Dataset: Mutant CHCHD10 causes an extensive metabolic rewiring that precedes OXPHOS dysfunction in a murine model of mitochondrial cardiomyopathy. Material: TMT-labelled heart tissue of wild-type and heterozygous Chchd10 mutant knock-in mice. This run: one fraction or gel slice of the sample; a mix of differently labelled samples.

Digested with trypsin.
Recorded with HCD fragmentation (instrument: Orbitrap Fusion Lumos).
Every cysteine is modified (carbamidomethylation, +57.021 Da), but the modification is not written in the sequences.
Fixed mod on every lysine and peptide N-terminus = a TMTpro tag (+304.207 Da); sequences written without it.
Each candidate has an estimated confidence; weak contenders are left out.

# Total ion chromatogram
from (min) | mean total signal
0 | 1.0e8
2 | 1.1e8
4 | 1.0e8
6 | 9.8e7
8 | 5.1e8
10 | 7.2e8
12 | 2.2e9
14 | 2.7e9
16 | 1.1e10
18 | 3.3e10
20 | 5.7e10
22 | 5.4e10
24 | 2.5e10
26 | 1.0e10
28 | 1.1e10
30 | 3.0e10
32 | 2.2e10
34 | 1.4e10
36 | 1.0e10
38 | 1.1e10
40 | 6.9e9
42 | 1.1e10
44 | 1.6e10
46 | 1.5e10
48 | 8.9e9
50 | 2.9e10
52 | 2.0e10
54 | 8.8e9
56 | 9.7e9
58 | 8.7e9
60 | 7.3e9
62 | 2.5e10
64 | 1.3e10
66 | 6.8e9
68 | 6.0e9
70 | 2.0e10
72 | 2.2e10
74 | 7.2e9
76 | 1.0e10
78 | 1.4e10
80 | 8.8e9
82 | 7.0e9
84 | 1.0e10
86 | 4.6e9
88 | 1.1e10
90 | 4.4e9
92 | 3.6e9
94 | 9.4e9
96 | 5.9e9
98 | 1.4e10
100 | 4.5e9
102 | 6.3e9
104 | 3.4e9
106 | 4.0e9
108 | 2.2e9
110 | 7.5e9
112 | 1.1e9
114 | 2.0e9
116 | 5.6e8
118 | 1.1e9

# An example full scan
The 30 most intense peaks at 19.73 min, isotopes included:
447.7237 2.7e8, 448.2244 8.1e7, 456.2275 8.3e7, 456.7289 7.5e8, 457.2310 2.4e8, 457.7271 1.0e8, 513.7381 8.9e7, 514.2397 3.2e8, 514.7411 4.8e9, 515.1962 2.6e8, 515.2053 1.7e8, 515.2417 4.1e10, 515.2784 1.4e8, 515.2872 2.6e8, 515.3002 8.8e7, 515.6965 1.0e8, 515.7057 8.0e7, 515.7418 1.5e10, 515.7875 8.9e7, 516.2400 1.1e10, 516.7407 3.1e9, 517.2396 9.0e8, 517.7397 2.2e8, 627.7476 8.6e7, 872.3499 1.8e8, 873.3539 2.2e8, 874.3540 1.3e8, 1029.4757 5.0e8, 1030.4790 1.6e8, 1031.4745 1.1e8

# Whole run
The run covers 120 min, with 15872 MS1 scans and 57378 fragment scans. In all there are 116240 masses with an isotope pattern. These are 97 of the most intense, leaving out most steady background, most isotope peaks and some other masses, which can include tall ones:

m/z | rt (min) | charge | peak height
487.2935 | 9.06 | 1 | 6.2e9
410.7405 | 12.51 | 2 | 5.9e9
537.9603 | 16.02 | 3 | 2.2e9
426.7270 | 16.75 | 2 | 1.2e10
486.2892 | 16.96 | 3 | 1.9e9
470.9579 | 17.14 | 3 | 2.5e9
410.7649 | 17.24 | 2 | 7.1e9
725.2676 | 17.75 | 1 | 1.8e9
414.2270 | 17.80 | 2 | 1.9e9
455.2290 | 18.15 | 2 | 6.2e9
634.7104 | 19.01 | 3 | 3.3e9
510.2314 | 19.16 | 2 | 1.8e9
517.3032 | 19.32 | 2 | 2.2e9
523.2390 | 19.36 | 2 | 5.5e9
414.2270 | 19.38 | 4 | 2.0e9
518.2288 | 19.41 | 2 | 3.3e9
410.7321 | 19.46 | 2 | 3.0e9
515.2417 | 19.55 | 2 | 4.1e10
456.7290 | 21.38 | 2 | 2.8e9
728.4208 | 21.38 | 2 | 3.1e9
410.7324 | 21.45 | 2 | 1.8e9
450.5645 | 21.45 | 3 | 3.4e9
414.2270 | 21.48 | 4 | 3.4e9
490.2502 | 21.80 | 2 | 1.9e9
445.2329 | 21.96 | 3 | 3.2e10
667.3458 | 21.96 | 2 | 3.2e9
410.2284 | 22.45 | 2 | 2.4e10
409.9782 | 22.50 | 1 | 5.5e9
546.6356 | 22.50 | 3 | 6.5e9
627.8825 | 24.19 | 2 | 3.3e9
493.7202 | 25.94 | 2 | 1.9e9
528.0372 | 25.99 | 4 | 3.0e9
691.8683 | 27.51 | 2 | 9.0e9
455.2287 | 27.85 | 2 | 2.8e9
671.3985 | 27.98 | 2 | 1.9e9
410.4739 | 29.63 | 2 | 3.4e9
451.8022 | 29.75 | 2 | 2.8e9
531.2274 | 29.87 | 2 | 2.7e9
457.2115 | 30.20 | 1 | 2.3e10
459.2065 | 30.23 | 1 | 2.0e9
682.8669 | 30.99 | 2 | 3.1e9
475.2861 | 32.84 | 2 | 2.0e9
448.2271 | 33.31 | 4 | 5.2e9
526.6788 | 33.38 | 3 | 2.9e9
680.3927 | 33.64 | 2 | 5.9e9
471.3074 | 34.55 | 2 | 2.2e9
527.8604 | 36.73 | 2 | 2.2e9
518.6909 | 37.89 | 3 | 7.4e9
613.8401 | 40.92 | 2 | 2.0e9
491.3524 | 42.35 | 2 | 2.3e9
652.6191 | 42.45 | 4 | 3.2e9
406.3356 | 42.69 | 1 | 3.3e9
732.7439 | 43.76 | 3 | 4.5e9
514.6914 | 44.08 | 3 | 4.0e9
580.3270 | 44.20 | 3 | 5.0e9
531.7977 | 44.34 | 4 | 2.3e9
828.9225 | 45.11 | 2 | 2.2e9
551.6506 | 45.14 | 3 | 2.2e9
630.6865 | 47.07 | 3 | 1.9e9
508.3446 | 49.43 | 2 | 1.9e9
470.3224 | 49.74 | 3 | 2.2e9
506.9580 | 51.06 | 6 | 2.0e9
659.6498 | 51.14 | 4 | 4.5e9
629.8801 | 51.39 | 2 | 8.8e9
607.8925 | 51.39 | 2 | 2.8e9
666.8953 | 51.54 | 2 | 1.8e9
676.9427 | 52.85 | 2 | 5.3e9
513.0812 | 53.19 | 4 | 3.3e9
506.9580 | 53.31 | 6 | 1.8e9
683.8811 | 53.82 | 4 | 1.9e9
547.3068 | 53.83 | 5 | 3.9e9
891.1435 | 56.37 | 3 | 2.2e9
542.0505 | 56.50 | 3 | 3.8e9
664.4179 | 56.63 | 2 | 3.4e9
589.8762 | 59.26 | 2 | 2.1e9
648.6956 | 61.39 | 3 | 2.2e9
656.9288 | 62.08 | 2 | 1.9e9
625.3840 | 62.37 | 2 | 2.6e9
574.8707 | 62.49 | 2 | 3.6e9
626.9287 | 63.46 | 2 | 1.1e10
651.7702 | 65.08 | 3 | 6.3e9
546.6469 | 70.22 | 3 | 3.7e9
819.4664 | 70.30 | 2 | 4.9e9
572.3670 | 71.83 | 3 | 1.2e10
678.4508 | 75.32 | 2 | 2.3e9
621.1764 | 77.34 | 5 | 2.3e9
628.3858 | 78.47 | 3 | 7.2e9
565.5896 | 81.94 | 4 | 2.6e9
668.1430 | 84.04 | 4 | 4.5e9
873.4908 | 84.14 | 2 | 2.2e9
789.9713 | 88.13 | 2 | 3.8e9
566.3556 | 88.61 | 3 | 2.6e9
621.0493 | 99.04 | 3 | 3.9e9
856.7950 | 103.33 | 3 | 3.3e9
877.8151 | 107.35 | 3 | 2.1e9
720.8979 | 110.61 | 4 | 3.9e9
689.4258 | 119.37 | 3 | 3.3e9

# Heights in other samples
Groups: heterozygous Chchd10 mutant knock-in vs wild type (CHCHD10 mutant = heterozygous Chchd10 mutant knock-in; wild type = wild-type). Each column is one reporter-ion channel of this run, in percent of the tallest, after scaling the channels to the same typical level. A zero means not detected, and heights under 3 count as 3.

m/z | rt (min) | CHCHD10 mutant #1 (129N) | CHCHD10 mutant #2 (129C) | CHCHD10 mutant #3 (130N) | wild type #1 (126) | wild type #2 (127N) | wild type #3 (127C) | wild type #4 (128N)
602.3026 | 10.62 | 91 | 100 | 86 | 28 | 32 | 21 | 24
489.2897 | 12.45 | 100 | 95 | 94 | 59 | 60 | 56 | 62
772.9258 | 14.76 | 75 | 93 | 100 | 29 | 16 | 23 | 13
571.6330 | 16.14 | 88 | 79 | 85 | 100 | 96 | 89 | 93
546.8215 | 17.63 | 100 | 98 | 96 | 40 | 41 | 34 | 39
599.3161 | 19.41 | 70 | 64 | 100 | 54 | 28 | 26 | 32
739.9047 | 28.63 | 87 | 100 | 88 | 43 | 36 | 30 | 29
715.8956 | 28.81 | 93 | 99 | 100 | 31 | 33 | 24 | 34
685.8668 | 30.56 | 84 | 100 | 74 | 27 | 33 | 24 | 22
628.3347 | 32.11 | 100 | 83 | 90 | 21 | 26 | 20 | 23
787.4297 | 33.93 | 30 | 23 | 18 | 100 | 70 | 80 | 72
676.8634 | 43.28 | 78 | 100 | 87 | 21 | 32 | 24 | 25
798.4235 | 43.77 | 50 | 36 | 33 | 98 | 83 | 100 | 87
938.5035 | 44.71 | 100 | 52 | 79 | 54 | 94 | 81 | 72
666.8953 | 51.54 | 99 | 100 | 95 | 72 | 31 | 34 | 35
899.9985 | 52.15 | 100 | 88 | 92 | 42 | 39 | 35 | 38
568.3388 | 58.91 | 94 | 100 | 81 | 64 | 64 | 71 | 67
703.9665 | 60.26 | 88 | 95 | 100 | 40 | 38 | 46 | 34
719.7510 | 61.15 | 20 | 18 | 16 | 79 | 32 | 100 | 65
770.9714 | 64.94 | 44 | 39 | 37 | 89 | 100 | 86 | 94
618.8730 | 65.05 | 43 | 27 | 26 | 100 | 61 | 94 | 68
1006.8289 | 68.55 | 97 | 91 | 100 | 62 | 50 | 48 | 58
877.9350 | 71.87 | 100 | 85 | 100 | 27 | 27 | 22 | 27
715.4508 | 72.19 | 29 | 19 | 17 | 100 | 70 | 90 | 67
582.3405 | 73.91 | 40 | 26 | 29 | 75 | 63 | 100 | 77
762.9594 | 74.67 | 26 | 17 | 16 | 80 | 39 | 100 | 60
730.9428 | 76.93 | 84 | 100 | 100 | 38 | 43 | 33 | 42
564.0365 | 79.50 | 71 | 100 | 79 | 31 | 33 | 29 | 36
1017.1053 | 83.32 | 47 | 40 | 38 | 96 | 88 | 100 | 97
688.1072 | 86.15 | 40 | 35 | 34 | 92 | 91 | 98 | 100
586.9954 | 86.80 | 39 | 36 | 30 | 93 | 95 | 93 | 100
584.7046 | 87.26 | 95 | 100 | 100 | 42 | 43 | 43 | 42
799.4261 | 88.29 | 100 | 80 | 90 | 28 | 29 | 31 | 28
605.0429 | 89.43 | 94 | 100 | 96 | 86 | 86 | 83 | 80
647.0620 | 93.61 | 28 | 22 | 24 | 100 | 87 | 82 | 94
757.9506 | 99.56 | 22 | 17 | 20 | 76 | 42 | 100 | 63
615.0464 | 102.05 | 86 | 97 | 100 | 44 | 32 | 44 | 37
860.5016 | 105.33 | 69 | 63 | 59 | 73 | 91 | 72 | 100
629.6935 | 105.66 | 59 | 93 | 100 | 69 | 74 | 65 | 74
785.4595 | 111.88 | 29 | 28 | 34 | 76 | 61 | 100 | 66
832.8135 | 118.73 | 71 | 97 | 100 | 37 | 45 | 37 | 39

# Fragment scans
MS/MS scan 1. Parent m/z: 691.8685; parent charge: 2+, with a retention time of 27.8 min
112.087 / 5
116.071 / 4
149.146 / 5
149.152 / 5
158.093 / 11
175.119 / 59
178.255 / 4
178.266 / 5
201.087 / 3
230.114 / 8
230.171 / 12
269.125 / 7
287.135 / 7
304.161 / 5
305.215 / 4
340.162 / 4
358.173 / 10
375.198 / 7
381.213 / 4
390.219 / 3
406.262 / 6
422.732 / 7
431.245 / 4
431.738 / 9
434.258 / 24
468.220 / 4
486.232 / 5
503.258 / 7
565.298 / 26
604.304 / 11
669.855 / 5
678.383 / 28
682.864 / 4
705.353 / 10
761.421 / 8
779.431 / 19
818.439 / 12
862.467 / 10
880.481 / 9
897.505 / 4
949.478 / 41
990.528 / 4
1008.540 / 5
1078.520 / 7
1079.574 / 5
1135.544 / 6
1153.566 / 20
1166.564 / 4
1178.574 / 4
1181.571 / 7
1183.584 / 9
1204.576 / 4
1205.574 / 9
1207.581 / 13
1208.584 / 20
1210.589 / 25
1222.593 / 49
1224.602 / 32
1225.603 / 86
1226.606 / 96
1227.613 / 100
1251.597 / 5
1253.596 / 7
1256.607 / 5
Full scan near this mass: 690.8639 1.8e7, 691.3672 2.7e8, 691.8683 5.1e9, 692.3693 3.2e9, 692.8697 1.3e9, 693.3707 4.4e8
Candidate sequences:
1) EMLTTQAER - 0.99
Source protein: Myosin regulatory light chain 2, ventricular/cardiac muscle isoform (Myl2, P51667)
Peaks accounted for:
mz,ion
112.09,imm. R-NH3
158.09,y1-NH3
175.12,y1
287.14,y2-NH3
304.16,y2
305.22,intact tag
358.17,y3-NH3
375.20,y3
406.26,a1
434.26,b1
486.23,y4-NH3
503.26,y4
565.30,b2
604.30,y5
678.38,b3
682.86,parent-H2O^2+
705.35,y6
761.42,b4-H2O
779.43,b4
818.44,y7
862.47,b5-H2O
880.48,b5
949.48,y8
990.53,b6-H2O
1008.54,b6
1079.57,b7

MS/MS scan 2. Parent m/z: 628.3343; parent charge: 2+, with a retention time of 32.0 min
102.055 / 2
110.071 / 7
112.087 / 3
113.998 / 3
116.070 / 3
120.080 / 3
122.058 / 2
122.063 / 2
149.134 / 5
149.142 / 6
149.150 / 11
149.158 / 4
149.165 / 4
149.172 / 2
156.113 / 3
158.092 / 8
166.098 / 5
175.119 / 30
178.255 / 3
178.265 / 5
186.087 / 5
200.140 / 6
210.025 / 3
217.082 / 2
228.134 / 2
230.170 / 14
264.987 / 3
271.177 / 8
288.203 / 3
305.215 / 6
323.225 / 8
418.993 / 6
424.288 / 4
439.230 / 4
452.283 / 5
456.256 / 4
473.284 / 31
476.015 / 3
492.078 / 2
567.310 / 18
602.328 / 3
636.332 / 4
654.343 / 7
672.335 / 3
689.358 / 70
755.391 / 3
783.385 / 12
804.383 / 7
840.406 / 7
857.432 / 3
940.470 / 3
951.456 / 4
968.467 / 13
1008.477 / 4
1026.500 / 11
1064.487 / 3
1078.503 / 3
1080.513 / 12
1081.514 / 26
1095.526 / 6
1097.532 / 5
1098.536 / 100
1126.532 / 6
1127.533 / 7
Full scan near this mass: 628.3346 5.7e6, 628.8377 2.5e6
Candidate sequences:
1) FDSEGQLR - 0.99
Source protein: Phosphoenolpyruvate carboxykinase [GTP], mitochondrial (Pck2, Q8BH04)
Peaks accounted for:
mz,ion
102.06,imm. E
112.09,imm. R-NH3
120.08,imm. F
158.09,y1-NH3
175.12,y1
186.09,GQ internal
217.08,SE internal
271.18,y2-NH3
288.20,y2
305.22,intact tag
424.29,a1
452.28,b1
456.26,y4-NH3
473.28,y4
567.31,b2
602.33,y5
636.33,b3-H2O
654.34,b3
672.34,y6-NH3
689.36,y6
755.39,a4
783.39,b4
804.38,y7
840.41,b5
940.47,a6
968.47,b6

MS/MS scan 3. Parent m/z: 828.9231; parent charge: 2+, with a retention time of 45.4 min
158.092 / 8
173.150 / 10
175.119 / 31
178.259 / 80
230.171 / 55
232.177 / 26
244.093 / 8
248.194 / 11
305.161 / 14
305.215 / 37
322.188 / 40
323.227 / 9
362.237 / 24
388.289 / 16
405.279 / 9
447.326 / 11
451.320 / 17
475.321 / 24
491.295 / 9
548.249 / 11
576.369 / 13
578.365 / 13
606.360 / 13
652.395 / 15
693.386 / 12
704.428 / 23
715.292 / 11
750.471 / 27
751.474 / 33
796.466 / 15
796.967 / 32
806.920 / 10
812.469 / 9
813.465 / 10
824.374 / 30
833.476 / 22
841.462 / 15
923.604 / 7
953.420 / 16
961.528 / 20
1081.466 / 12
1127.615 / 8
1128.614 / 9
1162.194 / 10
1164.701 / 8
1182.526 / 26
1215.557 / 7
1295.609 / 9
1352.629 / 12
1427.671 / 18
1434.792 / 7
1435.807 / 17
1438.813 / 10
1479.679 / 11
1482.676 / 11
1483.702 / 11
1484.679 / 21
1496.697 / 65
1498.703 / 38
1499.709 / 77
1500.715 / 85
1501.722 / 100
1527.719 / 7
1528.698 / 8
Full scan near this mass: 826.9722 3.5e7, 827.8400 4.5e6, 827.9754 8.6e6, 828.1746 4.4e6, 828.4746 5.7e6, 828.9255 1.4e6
Candidate sequences:
1) GITQEQMNEFR - 0.99
Source protein: Alpha-actinin-2 (Actn2, Q9JI91)
Peaks accounted for:
mz,ion
158.09,y1-NH3
175.12,y1
305.16,y2-NH3
305.22,intact tag
322.19,y2
362.24,b1
447.33,a2
475.32,b2
548.25,y4-NH3
576.37,b3
704.43,b4
824.37,y6
833.48,b5
953.42,y7
961.53,b6
1182.53,y9
1295.61,y10

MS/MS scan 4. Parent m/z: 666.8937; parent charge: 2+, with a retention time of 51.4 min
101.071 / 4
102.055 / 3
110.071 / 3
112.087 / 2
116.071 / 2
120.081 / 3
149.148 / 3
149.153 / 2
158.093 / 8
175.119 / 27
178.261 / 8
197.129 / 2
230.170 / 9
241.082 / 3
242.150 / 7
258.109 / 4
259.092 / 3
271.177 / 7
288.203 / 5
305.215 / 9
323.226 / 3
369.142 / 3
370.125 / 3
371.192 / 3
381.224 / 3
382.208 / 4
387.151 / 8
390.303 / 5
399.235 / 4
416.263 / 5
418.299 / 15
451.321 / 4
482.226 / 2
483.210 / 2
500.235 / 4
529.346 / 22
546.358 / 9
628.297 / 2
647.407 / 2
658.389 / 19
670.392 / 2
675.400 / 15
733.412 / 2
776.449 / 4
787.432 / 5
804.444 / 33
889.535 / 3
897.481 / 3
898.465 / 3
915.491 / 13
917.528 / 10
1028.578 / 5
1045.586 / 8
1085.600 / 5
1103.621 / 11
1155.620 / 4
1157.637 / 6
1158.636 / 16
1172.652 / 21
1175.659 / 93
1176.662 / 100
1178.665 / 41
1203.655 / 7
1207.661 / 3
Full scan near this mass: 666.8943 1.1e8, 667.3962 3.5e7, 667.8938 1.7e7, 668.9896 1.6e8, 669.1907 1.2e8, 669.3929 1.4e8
Candidate sequences:
1) LQEEIQLR - 0.99
Source protein: Desmin (Des, P31001)
Peaks accounted for:
mz,ion
101.07,imm. Q
102.06,imm. E
112.09,imm. R-NH3
158.09,y1-NH3
175.12,y1
271.18,y2-NH3
288.20,y2
305.22,intact tag
369.14,QEE-H2O internal
371.19,EIQ internal
387.15,QEE internal
390.30,a1
399.24,y3-NH3
416.26,y3
418.30,b1
500.24,QEEI internal
529.35,y4
546.36,b2
647.41,a3
658.39,y5
675.40,b3
776.45,a4
787.43,y6
804.44,b4
889.54,a5
897.48,y7-H2O
898.47,y7-NH3
915.49,y7
917.53,b5
1045.59,b6

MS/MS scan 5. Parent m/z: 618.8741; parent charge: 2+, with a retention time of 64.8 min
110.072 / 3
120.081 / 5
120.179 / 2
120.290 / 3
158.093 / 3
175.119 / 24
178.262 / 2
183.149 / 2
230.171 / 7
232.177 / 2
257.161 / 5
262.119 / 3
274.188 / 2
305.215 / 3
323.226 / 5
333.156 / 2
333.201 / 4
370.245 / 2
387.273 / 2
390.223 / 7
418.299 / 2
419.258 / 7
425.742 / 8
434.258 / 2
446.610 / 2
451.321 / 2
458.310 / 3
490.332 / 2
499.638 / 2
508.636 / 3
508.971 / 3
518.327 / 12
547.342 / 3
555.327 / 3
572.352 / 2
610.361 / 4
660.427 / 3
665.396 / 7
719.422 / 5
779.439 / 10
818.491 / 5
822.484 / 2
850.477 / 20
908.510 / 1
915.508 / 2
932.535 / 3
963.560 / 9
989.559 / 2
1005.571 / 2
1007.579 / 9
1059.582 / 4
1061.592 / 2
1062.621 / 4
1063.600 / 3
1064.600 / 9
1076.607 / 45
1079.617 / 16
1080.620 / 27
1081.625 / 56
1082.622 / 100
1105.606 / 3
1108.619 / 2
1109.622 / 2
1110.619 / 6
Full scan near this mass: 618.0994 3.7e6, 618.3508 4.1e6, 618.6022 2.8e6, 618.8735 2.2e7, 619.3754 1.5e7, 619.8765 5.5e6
Candidate sequences:
1) NVFNALVR - 0.99
Source protein: Mitochondrial 2-oxoglutarate/malate carrier protein (Slc25a11, Q9CR62)
Peaks accounted for:
mz,ion
120.08,imm. F
158.09,y1-NH3
175.12,y1
257.16,y2-NH3
274.19,y2
305.22,intact tag
333.16,FNA internal
370.25,y3-NH3
387.27,y3
419.26,b1
458.31,y4
490.33,a2
518.33,b2
555.33,y5-NH3
572.35,y5
610.36,parent-NH3^2+
665.40,b3
719.42,y6
779.44,b4
818.49,y7
822.48,a5
850.48,b5
963.56,b6
1062.62,b7

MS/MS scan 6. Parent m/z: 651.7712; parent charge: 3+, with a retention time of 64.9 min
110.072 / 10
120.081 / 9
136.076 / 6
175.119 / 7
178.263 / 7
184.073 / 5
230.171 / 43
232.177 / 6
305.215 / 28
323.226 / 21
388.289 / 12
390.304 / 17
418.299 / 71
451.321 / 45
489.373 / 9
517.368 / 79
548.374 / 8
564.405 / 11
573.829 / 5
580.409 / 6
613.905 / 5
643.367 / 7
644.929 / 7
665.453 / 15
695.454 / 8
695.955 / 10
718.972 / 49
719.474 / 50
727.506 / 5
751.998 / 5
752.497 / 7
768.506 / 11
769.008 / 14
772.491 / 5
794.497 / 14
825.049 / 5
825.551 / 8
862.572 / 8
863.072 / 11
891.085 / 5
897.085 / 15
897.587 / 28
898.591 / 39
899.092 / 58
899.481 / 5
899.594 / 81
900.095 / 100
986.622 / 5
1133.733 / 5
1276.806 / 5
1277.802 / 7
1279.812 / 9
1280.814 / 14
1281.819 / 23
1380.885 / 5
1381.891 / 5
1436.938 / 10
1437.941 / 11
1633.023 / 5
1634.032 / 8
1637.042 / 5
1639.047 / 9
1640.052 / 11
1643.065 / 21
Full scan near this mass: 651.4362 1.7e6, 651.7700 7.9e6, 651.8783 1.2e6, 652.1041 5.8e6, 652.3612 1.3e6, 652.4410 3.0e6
Candidate sequences:
1) LVPLKETIK - 0.99
Source protein: ATP synthase F(1) complex catalytic subunit beta, mitochondrial (Atp5f1b, P56480)
Peaks accounted for:
mz,ion
305.22,intact tag
390.30,a1
418.30,b1
451.32,y1
489.37,a2
517.37,b2
564.41,y2
580.41,b5^2+
613.91,y5^2+
644.93,b6^2+
665.45,y3
695.45,b7^2+
695.96,b7^2+ isotope
718.97,y7^2+
719.47,y7^2+ isotope
727.51,b4
752.00,b8^2+
752.50,b8^2+ isotope
768.51,y8^2+
769.01,y8^2+ isotope
772.49,PLKE internal
794.50,y4
986.62,PLKETI internal
1436.94,y7
1437.94,y7 isotope

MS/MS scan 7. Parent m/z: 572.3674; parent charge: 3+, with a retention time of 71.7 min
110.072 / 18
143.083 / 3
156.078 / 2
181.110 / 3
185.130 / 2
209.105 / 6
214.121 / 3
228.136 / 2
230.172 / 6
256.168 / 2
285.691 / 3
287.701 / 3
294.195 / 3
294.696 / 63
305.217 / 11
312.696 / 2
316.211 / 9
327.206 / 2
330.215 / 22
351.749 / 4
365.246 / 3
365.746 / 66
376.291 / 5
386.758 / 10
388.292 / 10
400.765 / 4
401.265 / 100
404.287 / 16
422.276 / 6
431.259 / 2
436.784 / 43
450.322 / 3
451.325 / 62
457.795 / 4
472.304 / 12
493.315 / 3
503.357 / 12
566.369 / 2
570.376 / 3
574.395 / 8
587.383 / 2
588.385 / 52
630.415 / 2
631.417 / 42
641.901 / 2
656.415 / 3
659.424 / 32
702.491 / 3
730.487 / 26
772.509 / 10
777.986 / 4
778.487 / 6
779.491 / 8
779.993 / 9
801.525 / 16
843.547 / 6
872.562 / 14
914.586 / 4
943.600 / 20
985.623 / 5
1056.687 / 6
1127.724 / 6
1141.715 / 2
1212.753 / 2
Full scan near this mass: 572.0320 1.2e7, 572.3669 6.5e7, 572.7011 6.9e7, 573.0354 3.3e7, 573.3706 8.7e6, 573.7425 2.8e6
Candidate sequences:
1) VVAGVAAALAHK - 0.99
Source protein: a variant or close relative of Hemoglobin subunit beta-1 (Hbb-b1, P02088)
Peaks accounted for:
mz,ion
110.07,imm. H
143.08,AA internal
181.11,AH-CO internal
185.13,AL internal
209.11,AH internal
214.12,AAA internal
228.14,VAG internal
256.17,AAL internal
294.70,y2^2+
305.22,intact tag
327.21,VAGV internal
330.22,y3^2+
376.29,a1
386.76,y4^2+
404.29,b1
422.28,y5^2+
451.33,y1
457.80,y6^2+
493.32,y7^2+
503.36,b2
566.37,parent-H2O^3+
570.38,y2-H2O
574.40,b3
588.39,y2
631.42,b4
656.42,y11^2+
659.42,y3
702.49,a5
730.49,b5
772.51,y4
801.53,b6
843.55,y5
872.56,b7
914.59,y6
943.60,b8
985.62,y7
1056.69,b9
1127.72,b10
1141.72,y9
1212.75,y10

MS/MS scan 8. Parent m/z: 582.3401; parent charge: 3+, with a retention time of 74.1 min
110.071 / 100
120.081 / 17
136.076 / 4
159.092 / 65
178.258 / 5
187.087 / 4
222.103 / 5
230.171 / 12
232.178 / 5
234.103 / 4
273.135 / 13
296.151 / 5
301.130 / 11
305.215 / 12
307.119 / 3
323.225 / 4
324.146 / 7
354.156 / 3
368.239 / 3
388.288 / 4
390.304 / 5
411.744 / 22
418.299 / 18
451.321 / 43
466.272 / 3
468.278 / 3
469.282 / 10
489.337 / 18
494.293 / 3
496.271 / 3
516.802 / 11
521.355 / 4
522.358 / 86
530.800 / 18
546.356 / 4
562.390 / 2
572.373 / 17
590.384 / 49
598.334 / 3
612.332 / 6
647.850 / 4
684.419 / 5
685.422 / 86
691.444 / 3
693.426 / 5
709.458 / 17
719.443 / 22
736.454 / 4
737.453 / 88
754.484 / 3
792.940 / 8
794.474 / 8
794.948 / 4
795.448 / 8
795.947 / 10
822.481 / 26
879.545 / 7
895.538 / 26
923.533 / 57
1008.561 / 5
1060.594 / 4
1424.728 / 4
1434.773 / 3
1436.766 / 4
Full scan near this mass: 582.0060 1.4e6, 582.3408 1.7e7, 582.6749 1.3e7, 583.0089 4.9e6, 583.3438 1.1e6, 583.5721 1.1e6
Candidate sequences:
1) LATFWHYAK - 0.99
Source protein: ATP synthase F(0) complex subunit g, mitochondrial (Atp5mg, Q9CPQ8)
Peaks accounted for:
mz,ion
110.07,imm. H
120.08,imm. F
136.08,imm. Y
159.09,imm. W
273.14,HY-CO internal
296.15,WH-CO internal
301.13,HY internal
305.22,intact tag
324.15,WH internal
390.30,a1
411.74,y4^2+
418.30,b1
451.32,y1
489.34,b2
496.27,y5-NH3^2+
522.36,y2
530.80,b6^2+
562.39,a3
572.37,b3-H2O
590.38,b3
612.33,b7^2+
647.85,b8^2+
685.42,y3
709.46,a4
719.44,b4-H2O
737.45,b4
822.48,y4
895.54,a5
923.53,b5
1008.56,y5
1060.59,b6

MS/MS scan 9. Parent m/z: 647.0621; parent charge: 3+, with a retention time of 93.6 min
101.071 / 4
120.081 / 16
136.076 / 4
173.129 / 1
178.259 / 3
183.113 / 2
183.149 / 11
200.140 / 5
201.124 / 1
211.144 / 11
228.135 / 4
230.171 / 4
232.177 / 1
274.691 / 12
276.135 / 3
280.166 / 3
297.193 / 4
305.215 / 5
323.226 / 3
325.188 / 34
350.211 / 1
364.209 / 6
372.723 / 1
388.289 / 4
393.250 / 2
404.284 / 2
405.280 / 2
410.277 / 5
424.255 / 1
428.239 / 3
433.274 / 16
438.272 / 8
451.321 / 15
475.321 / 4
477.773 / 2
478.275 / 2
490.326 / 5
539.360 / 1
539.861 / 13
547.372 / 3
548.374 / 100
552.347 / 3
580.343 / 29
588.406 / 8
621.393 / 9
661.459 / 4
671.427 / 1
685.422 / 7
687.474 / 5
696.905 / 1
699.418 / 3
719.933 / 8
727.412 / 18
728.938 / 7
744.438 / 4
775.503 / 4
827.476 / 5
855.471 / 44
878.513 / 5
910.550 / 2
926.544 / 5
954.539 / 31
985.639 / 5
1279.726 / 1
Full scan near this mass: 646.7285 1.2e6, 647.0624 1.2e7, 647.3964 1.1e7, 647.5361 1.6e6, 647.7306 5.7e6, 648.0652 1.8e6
Candidate sequences:
1) QFFQVPLNIPK - 0.99
Source protein: Glutathione S-transferase kappa 1 (Gstk1, Q9DCM2)
Peaks accounted for:
mz,ion
101.07,imm. Q
120.08,imm. F
183.15,PL-CO internal
200.14,QV-CO internal
211.14,PL internal
228.14,QV internal
274.69,y2^2+
276.14,FQ internal
305.22,intact tag
325.19,QVP internal
405.28,a1
424.26,VPLN internal
433.27,b1
438.27,QVPL internal
451.32,y1
548.37,y2
552.35,a2
580.34,b2
661.46,y3
699.42,a3
727.41,b3
775.50,y4
827.48,a4
855.47,b4
926.54,a5
954.54,b5
985.64,y6

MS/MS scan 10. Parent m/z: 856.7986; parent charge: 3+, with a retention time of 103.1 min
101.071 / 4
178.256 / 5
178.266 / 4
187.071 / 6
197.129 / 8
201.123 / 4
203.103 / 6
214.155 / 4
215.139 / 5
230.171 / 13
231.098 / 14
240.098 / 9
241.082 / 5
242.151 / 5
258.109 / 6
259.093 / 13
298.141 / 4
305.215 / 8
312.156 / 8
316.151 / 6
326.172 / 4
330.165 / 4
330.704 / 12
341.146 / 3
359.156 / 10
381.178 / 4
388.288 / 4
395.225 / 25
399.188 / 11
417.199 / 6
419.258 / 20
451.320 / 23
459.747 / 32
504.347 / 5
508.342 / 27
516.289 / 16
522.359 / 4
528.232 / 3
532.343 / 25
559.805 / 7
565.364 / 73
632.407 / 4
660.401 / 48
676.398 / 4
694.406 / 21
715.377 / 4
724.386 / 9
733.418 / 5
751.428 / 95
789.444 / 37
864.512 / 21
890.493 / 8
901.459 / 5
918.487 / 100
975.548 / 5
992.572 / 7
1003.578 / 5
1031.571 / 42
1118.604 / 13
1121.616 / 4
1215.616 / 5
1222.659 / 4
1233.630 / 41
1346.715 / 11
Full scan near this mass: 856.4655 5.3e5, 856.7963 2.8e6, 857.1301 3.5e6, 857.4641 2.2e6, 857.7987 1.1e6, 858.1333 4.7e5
Candidate sequences:
1) NLQEEISDLTEQLGEGGK - 0.99
Source protein: Myosin-6 (Myh6, Q02566)
Peaks accounted for:
mz,ion
101.07,imm. Q
187.07,GE internal
197.13,LT-H2O internal
201.12,IS internal
203.10,TE-CO internal
214.16,LQ-CO internal
215.14,LT internal
231.10,TE internal
240.10,QE-H2O internal
241.08,EE-H2O internal
242.15,LQ internal
258.11,QE internal
259.09,EE internal
298.14,ISD-H2O internal
305.22,intact tag
312.16,EIS-H2O internal
316.15,ISD internal
330.17,EIS internal
341.15,TEQ-H2O internal
359.16,TEQ internal
417.20,SDLT internal
419.26,b1
451.32,y1
504.35,a2
508.34,y2
532.34,b2
565.36,y3
632.41,a3
660.40,b3
676.40,y4-H2O
694.41,y4
733.42,y5-H2O
751.43,y5
789.44,b4
864.51,y6
890.49,a5
901.46,b5-NH3
918.49,b5
975.55,y7-NH3
992.57,y7
1003.58,a6
1031.57,b6
1118.60,b7
1121.62,y8
1215.62,b8-H2O
1222.66,y9
1233.63,b8
1346.72,b9

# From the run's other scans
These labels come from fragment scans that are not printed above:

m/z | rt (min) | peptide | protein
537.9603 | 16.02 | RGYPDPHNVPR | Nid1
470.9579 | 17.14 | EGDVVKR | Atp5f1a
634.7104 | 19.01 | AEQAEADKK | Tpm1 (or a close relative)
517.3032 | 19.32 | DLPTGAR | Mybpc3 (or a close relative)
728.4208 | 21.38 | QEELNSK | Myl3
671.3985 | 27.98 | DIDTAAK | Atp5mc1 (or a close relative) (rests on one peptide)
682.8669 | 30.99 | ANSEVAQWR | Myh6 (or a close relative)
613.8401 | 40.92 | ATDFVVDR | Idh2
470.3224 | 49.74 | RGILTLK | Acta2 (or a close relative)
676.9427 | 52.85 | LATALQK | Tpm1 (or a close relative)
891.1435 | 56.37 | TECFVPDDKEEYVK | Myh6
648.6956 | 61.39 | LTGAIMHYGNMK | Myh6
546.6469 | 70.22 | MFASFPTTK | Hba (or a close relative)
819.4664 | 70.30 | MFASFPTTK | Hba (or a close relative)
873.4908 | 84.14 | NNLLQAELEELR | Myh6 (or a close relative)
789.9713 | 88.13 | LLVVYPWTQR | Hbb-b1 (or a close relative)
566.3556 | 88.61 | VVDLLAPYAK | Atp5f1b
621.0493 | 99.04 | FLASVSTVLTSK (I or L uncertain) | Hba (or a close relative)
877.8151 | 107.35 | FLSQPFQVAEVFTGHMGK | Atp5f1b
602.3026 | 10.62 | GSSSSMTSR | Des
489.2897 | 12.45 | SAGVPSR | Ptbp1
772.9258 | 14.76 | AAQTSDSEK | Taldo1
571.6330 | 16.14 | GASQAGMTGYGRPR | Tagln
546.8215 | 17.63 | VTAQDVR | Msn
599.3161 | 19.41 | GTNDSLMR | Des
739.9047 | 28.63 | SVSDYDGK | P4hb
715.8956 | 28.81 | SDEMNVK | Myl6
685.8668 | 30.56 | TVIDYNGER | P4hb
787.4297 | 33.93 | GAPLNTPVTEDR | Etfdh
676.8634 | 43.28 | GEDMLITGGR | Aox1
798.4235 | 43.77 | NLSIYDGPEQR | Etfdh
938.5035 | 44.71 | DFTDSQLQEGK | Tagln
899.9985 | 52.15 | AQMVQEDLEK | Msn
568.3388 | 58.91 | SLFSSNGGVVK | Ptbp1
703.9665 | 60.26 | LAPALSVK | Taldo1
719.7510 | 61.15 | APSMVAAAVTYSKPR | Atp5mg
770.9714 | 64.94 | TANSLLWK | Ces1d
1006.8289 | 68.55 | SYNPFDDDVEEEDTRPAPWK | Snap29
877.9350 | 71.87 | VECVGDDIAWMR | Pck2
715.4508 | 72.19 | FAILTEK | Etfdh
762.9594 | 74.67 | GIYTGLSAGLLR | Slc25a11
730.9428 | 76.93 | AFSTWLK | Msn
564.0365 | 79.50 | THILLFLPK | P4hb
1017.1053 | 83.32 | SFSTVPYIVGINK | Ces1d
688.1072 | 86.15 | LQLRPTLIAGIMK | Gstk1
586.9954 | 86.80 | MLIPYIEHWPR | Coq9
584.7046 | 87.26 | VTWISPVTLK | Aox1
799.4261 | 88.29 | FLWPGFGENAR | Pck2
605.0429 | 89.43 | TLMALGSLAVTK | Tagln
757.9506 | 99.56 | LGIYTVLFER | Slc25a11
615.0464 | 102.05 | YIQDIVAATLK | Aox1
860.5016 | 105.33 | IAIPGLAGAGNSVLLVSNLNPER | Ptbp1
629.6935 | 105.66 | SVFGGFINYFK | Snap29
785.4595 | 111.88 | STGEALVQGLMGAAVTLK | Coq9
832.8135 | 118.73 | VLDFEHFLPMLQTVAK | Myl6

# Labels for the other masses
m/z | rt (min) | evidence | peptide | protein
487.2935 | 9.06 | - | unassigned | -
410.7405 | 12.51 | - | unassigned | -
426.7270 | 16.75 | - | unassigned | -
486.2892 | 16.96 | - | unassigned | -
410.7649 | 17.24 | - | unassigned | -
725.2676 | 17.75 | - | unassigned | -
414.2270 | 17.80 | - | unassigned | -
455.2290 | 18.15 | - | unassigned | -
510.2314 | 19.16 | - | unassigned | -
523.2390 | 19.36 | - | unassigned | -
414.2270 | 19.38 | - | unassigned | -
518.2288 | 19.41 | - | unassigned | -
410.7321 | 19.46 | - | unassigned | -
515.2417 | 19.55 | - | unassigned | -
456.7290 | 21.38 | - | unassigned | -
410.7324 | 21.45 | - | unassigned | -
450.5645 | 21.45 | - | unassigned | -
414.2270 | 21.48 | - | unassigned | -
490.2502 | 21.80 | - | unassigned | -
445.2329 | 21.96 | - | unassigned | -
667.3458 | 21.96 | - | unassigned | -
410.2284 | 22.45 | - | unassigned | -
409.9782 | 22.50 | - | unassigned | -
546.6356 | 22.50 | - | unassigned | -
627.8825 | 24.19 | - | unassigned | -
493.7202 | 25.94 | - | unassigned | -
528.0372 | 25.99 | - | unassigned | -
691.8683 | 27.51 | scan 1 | EMLTTQAER | Myl2
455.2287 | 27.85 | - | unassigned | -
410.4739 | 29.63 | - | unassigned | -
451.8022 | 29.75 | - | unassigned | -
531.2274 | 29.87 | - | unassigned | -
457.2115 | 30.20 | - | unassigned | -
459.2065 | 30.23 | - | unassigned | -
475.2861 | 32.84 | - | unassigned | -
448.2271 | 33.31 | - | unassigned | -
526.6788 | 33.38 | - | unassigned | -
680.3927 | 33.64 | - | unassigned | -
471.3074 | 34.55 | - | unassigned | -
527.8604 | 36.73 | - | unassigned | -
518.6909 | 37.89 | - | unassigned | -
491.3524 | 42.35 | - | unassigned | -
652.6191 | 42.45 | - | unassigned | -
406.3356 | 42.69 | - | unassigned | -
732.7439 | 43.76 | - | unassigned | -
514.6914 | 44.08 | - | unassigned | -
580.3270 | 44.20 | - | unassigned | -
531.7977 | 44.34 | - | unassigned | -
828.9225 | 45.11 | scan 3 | GITQEQMNEFR | Actn2
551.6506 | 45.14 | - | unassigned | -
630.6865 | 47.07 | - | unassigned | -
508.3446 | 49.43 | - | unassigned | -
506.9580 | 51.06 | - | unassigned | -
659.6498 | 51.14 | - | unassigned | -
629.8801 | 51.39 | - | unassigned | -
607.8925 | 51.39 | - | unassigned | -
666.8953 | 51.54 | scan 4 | LQEEIQLR | Des
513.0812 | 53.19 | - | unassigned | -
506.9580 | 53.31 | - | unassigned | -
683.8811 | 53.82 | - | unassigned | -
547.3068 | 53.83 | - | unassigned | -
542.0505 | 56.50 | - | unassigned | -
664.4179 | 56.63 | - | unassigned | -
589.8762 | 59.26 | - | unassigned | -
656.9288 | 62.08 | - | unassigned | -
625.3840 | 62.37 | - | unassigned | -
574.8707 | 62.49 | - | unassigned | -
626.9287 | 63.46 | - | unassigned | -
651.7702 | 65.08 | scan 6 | LVPLKETIK | Atp5f1b
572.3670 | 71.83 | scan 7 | VVAGVAAALAHK | a variant or close relative of Hbb-b1
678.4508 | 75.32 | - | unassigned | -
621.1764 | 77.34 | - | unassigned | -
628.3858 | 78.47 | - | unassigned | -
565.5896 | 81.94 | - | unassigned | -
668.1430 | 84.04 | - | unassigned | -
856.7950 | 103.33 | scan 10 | NLQEEISDLTEQLGEGGK | Myh6
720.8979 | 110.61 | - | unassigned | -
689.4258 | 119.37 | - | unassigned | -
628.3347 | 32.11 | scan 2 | FDSEGQLR | Pck2
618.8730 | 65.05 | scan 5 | NVFNALVR | Slc25a11
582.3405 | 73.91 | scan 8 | LATFWHYAK | Atp5mg
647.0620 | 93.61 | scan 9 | QFFQVPLNIPK | Gstk1

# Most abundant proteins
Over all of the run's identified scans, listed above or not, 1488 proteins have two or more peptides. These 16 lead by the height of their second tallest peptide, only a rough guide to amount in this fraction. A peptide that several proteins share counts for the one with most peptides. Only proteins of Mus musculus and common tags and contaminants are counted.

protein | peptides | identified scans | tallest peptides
Actin, aortic smooth muscle (Acta2, P62737) (or a close relative) | 32 | 93 | 1.2e10 7.8e9 2.2e9
Hemoglobin subunit beta-1 (Hbb-b1, P02088) | 33 | 127 | 1.2e10 6.6e9 3.8e9
Hemoglobin subunit alpha (Hba, P01942) | 26 | 99 | 4.9e9 3.9e9 1.3e9
ATP synthase F(1) complex catalytic subunit beta, mitochondrial (Atp5f1b, P56480) | 26 | 136 | 6.3e9 3.4e9 2.6e9
Myosin-6 (Myh6, Q02566) | 159 | 441 | 4.3e9 3.3e9 3.1e9
Tropomyosin alpha-1 chain (Tpm1, P58771) | 29 | 83 | 5.3e9 3.3e9 1.7e9
Myosin light chain 3 (Myl3, P09542) | 21 | 63 | 3.1e9 2.6e9 2.2e9
Desmin (Des, P31001) | 32 | 80 | 1.8e9 1.7e9 5.8e8
ADP/ATP translocase 1 (Slc25a4, P48962) | 30 | 56 | 1.8e9 1.6e9 5.5e8
Citrate synthase, mitochondrial (Cs, Q9CZU6) | 26 | 71 | 1.8e9 1.5e9 1.3e9
Troponin I, cardiac muscle (Tnni3, P48787) | 14 | 57 | 1.6e9 1.3e9 1.2e9
Malate dehydrogenase, mitochondrial (Mdh2, P08249) | 21 | 61 | 1.7e9 1.2e9 6.6e8
Trifunctional enzyme subunit beta, mitochondrial (Hadhb, Q99JY0) | 16 | 55 | 1.2e9 1.2e9 6.8e8
ATP synthase F(1) complex subunit alpha, mitochondrial (Atp5f1a, Q03265) | 41 | 73 | 2.5e9 1.1e9 7.8e8
Cytochrome b-c1 complex subunit 1, mitochondrial (Uqcrc1, Q9CZ13) | 10 | 18 | 2.1e9 1.1e9 3.5e8
Histone H2B type 1-C/E/G (H2bc4, Q6ZWY9) (or a close relative) | 8 | 11 | 3.3e9 1.1e9 3.5e8

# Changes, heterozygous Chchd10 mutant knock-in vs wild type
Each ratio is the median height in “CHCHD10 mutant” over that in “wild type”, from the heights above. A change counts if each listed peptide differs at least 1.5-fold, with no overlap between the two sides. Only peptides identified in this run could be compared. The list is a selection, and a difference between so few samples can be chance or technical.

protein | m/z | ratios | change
Phosphoenolpyruvate carboxykinase [GTP], mitochondrial (Pck2, Q8BH04) | 628.3347, 799.4261, 877.9350 | 4.1, 3.2, 3.7 | up in CHCHD10 mutant
Transaldolase (Taldo1, Q93092) | 703.9665, 772.9258 | 2.4, 4.8 | up in CHCHD10 mutant
Desmin (Des, P31001) | 666.8953, 599.3161, 602.3026 | 2.9, 2.3, 3.5 | up in CHCHD10 mutant
Myosin light polypeptide 6 (Myl6, Q60605) | 715.8956, 832.8135 | 3.1, 2.6 | up in CHCHD10 mutant
Protein disulfide-isomerase (P4hb, P09103) | 685.8668, 564.0365, 739.9047 | 3.3, 2.5, 2.7 | up in CHCHD10 mutant
Moesin (Msn, P26041) | 899.9985, 546.8215, 730.9428 | 2.4, 2.5, 2.5 | up in CHCHD10 mutant
Aldehyde oxidase 1 (Aox1, O54754) | 615.0464, 676.8634, 584.7046 | 2.4, 3.6, 2.4 | up in CHCHD10 mutant
Synaptosomal-associated protein 29 (Snap29, Q9ERB0) | 1006.8289, 629.6935 | 1.8, 1.3 | no clear difference
Polypyrimidine tract-binding protein 1 (Ptbp1, P17225) | 489.2897, 860.5016, 568.3388 | 1.6, 0.77, 1.4 | no clear difference
Transgelin (Tagln, P37804) | 605.0429, 938.5035, 571.6330 | 1.1, 1, 0.9 | no clear difference
Carboxylesterase 1D (Ces1d, Q8VCT4) | 770.9714, 1017.1053 | 0.43, 0.41 | down in CHCHD10 mutant
Ubiquinone biosynthesis protein COQ9, mitochondrial (Coq9, Q8K1Z0) | 785.4595, 586.9954 | 0.41, 0.38 | down in CHCHD10 mutant
Glutathione S-transferase kappa 1 (Gstk1, Q9DCM2) | 647.0620, 688.1072 | 0.27, 0.37 | down in CHCHD10 mutant
ATP synthase F(0) complex subunit g, mitochondrial (Atp5mg, Q9CPQ8) | 582.3405, 719.7510 | 0.38, 0.25 | down in CHCHD10 mutant
Electron transfer flavoprotein-ubiquinone oxidoreductase, mitochondrial (Etfdh, Q921G7) | 715.4508, 787.4297, 798.4235 | 0.24, 0.3, 0.39 | down in CHCHD10 mutant
Mitochondrial 2-oxoglutarate/malate carrier protein (Slc25a11, Q9CR62) | 618.8730, 757.9506, 762.9594 | 0.33, 0.29, 0.24 | down in CHCHD10 mutant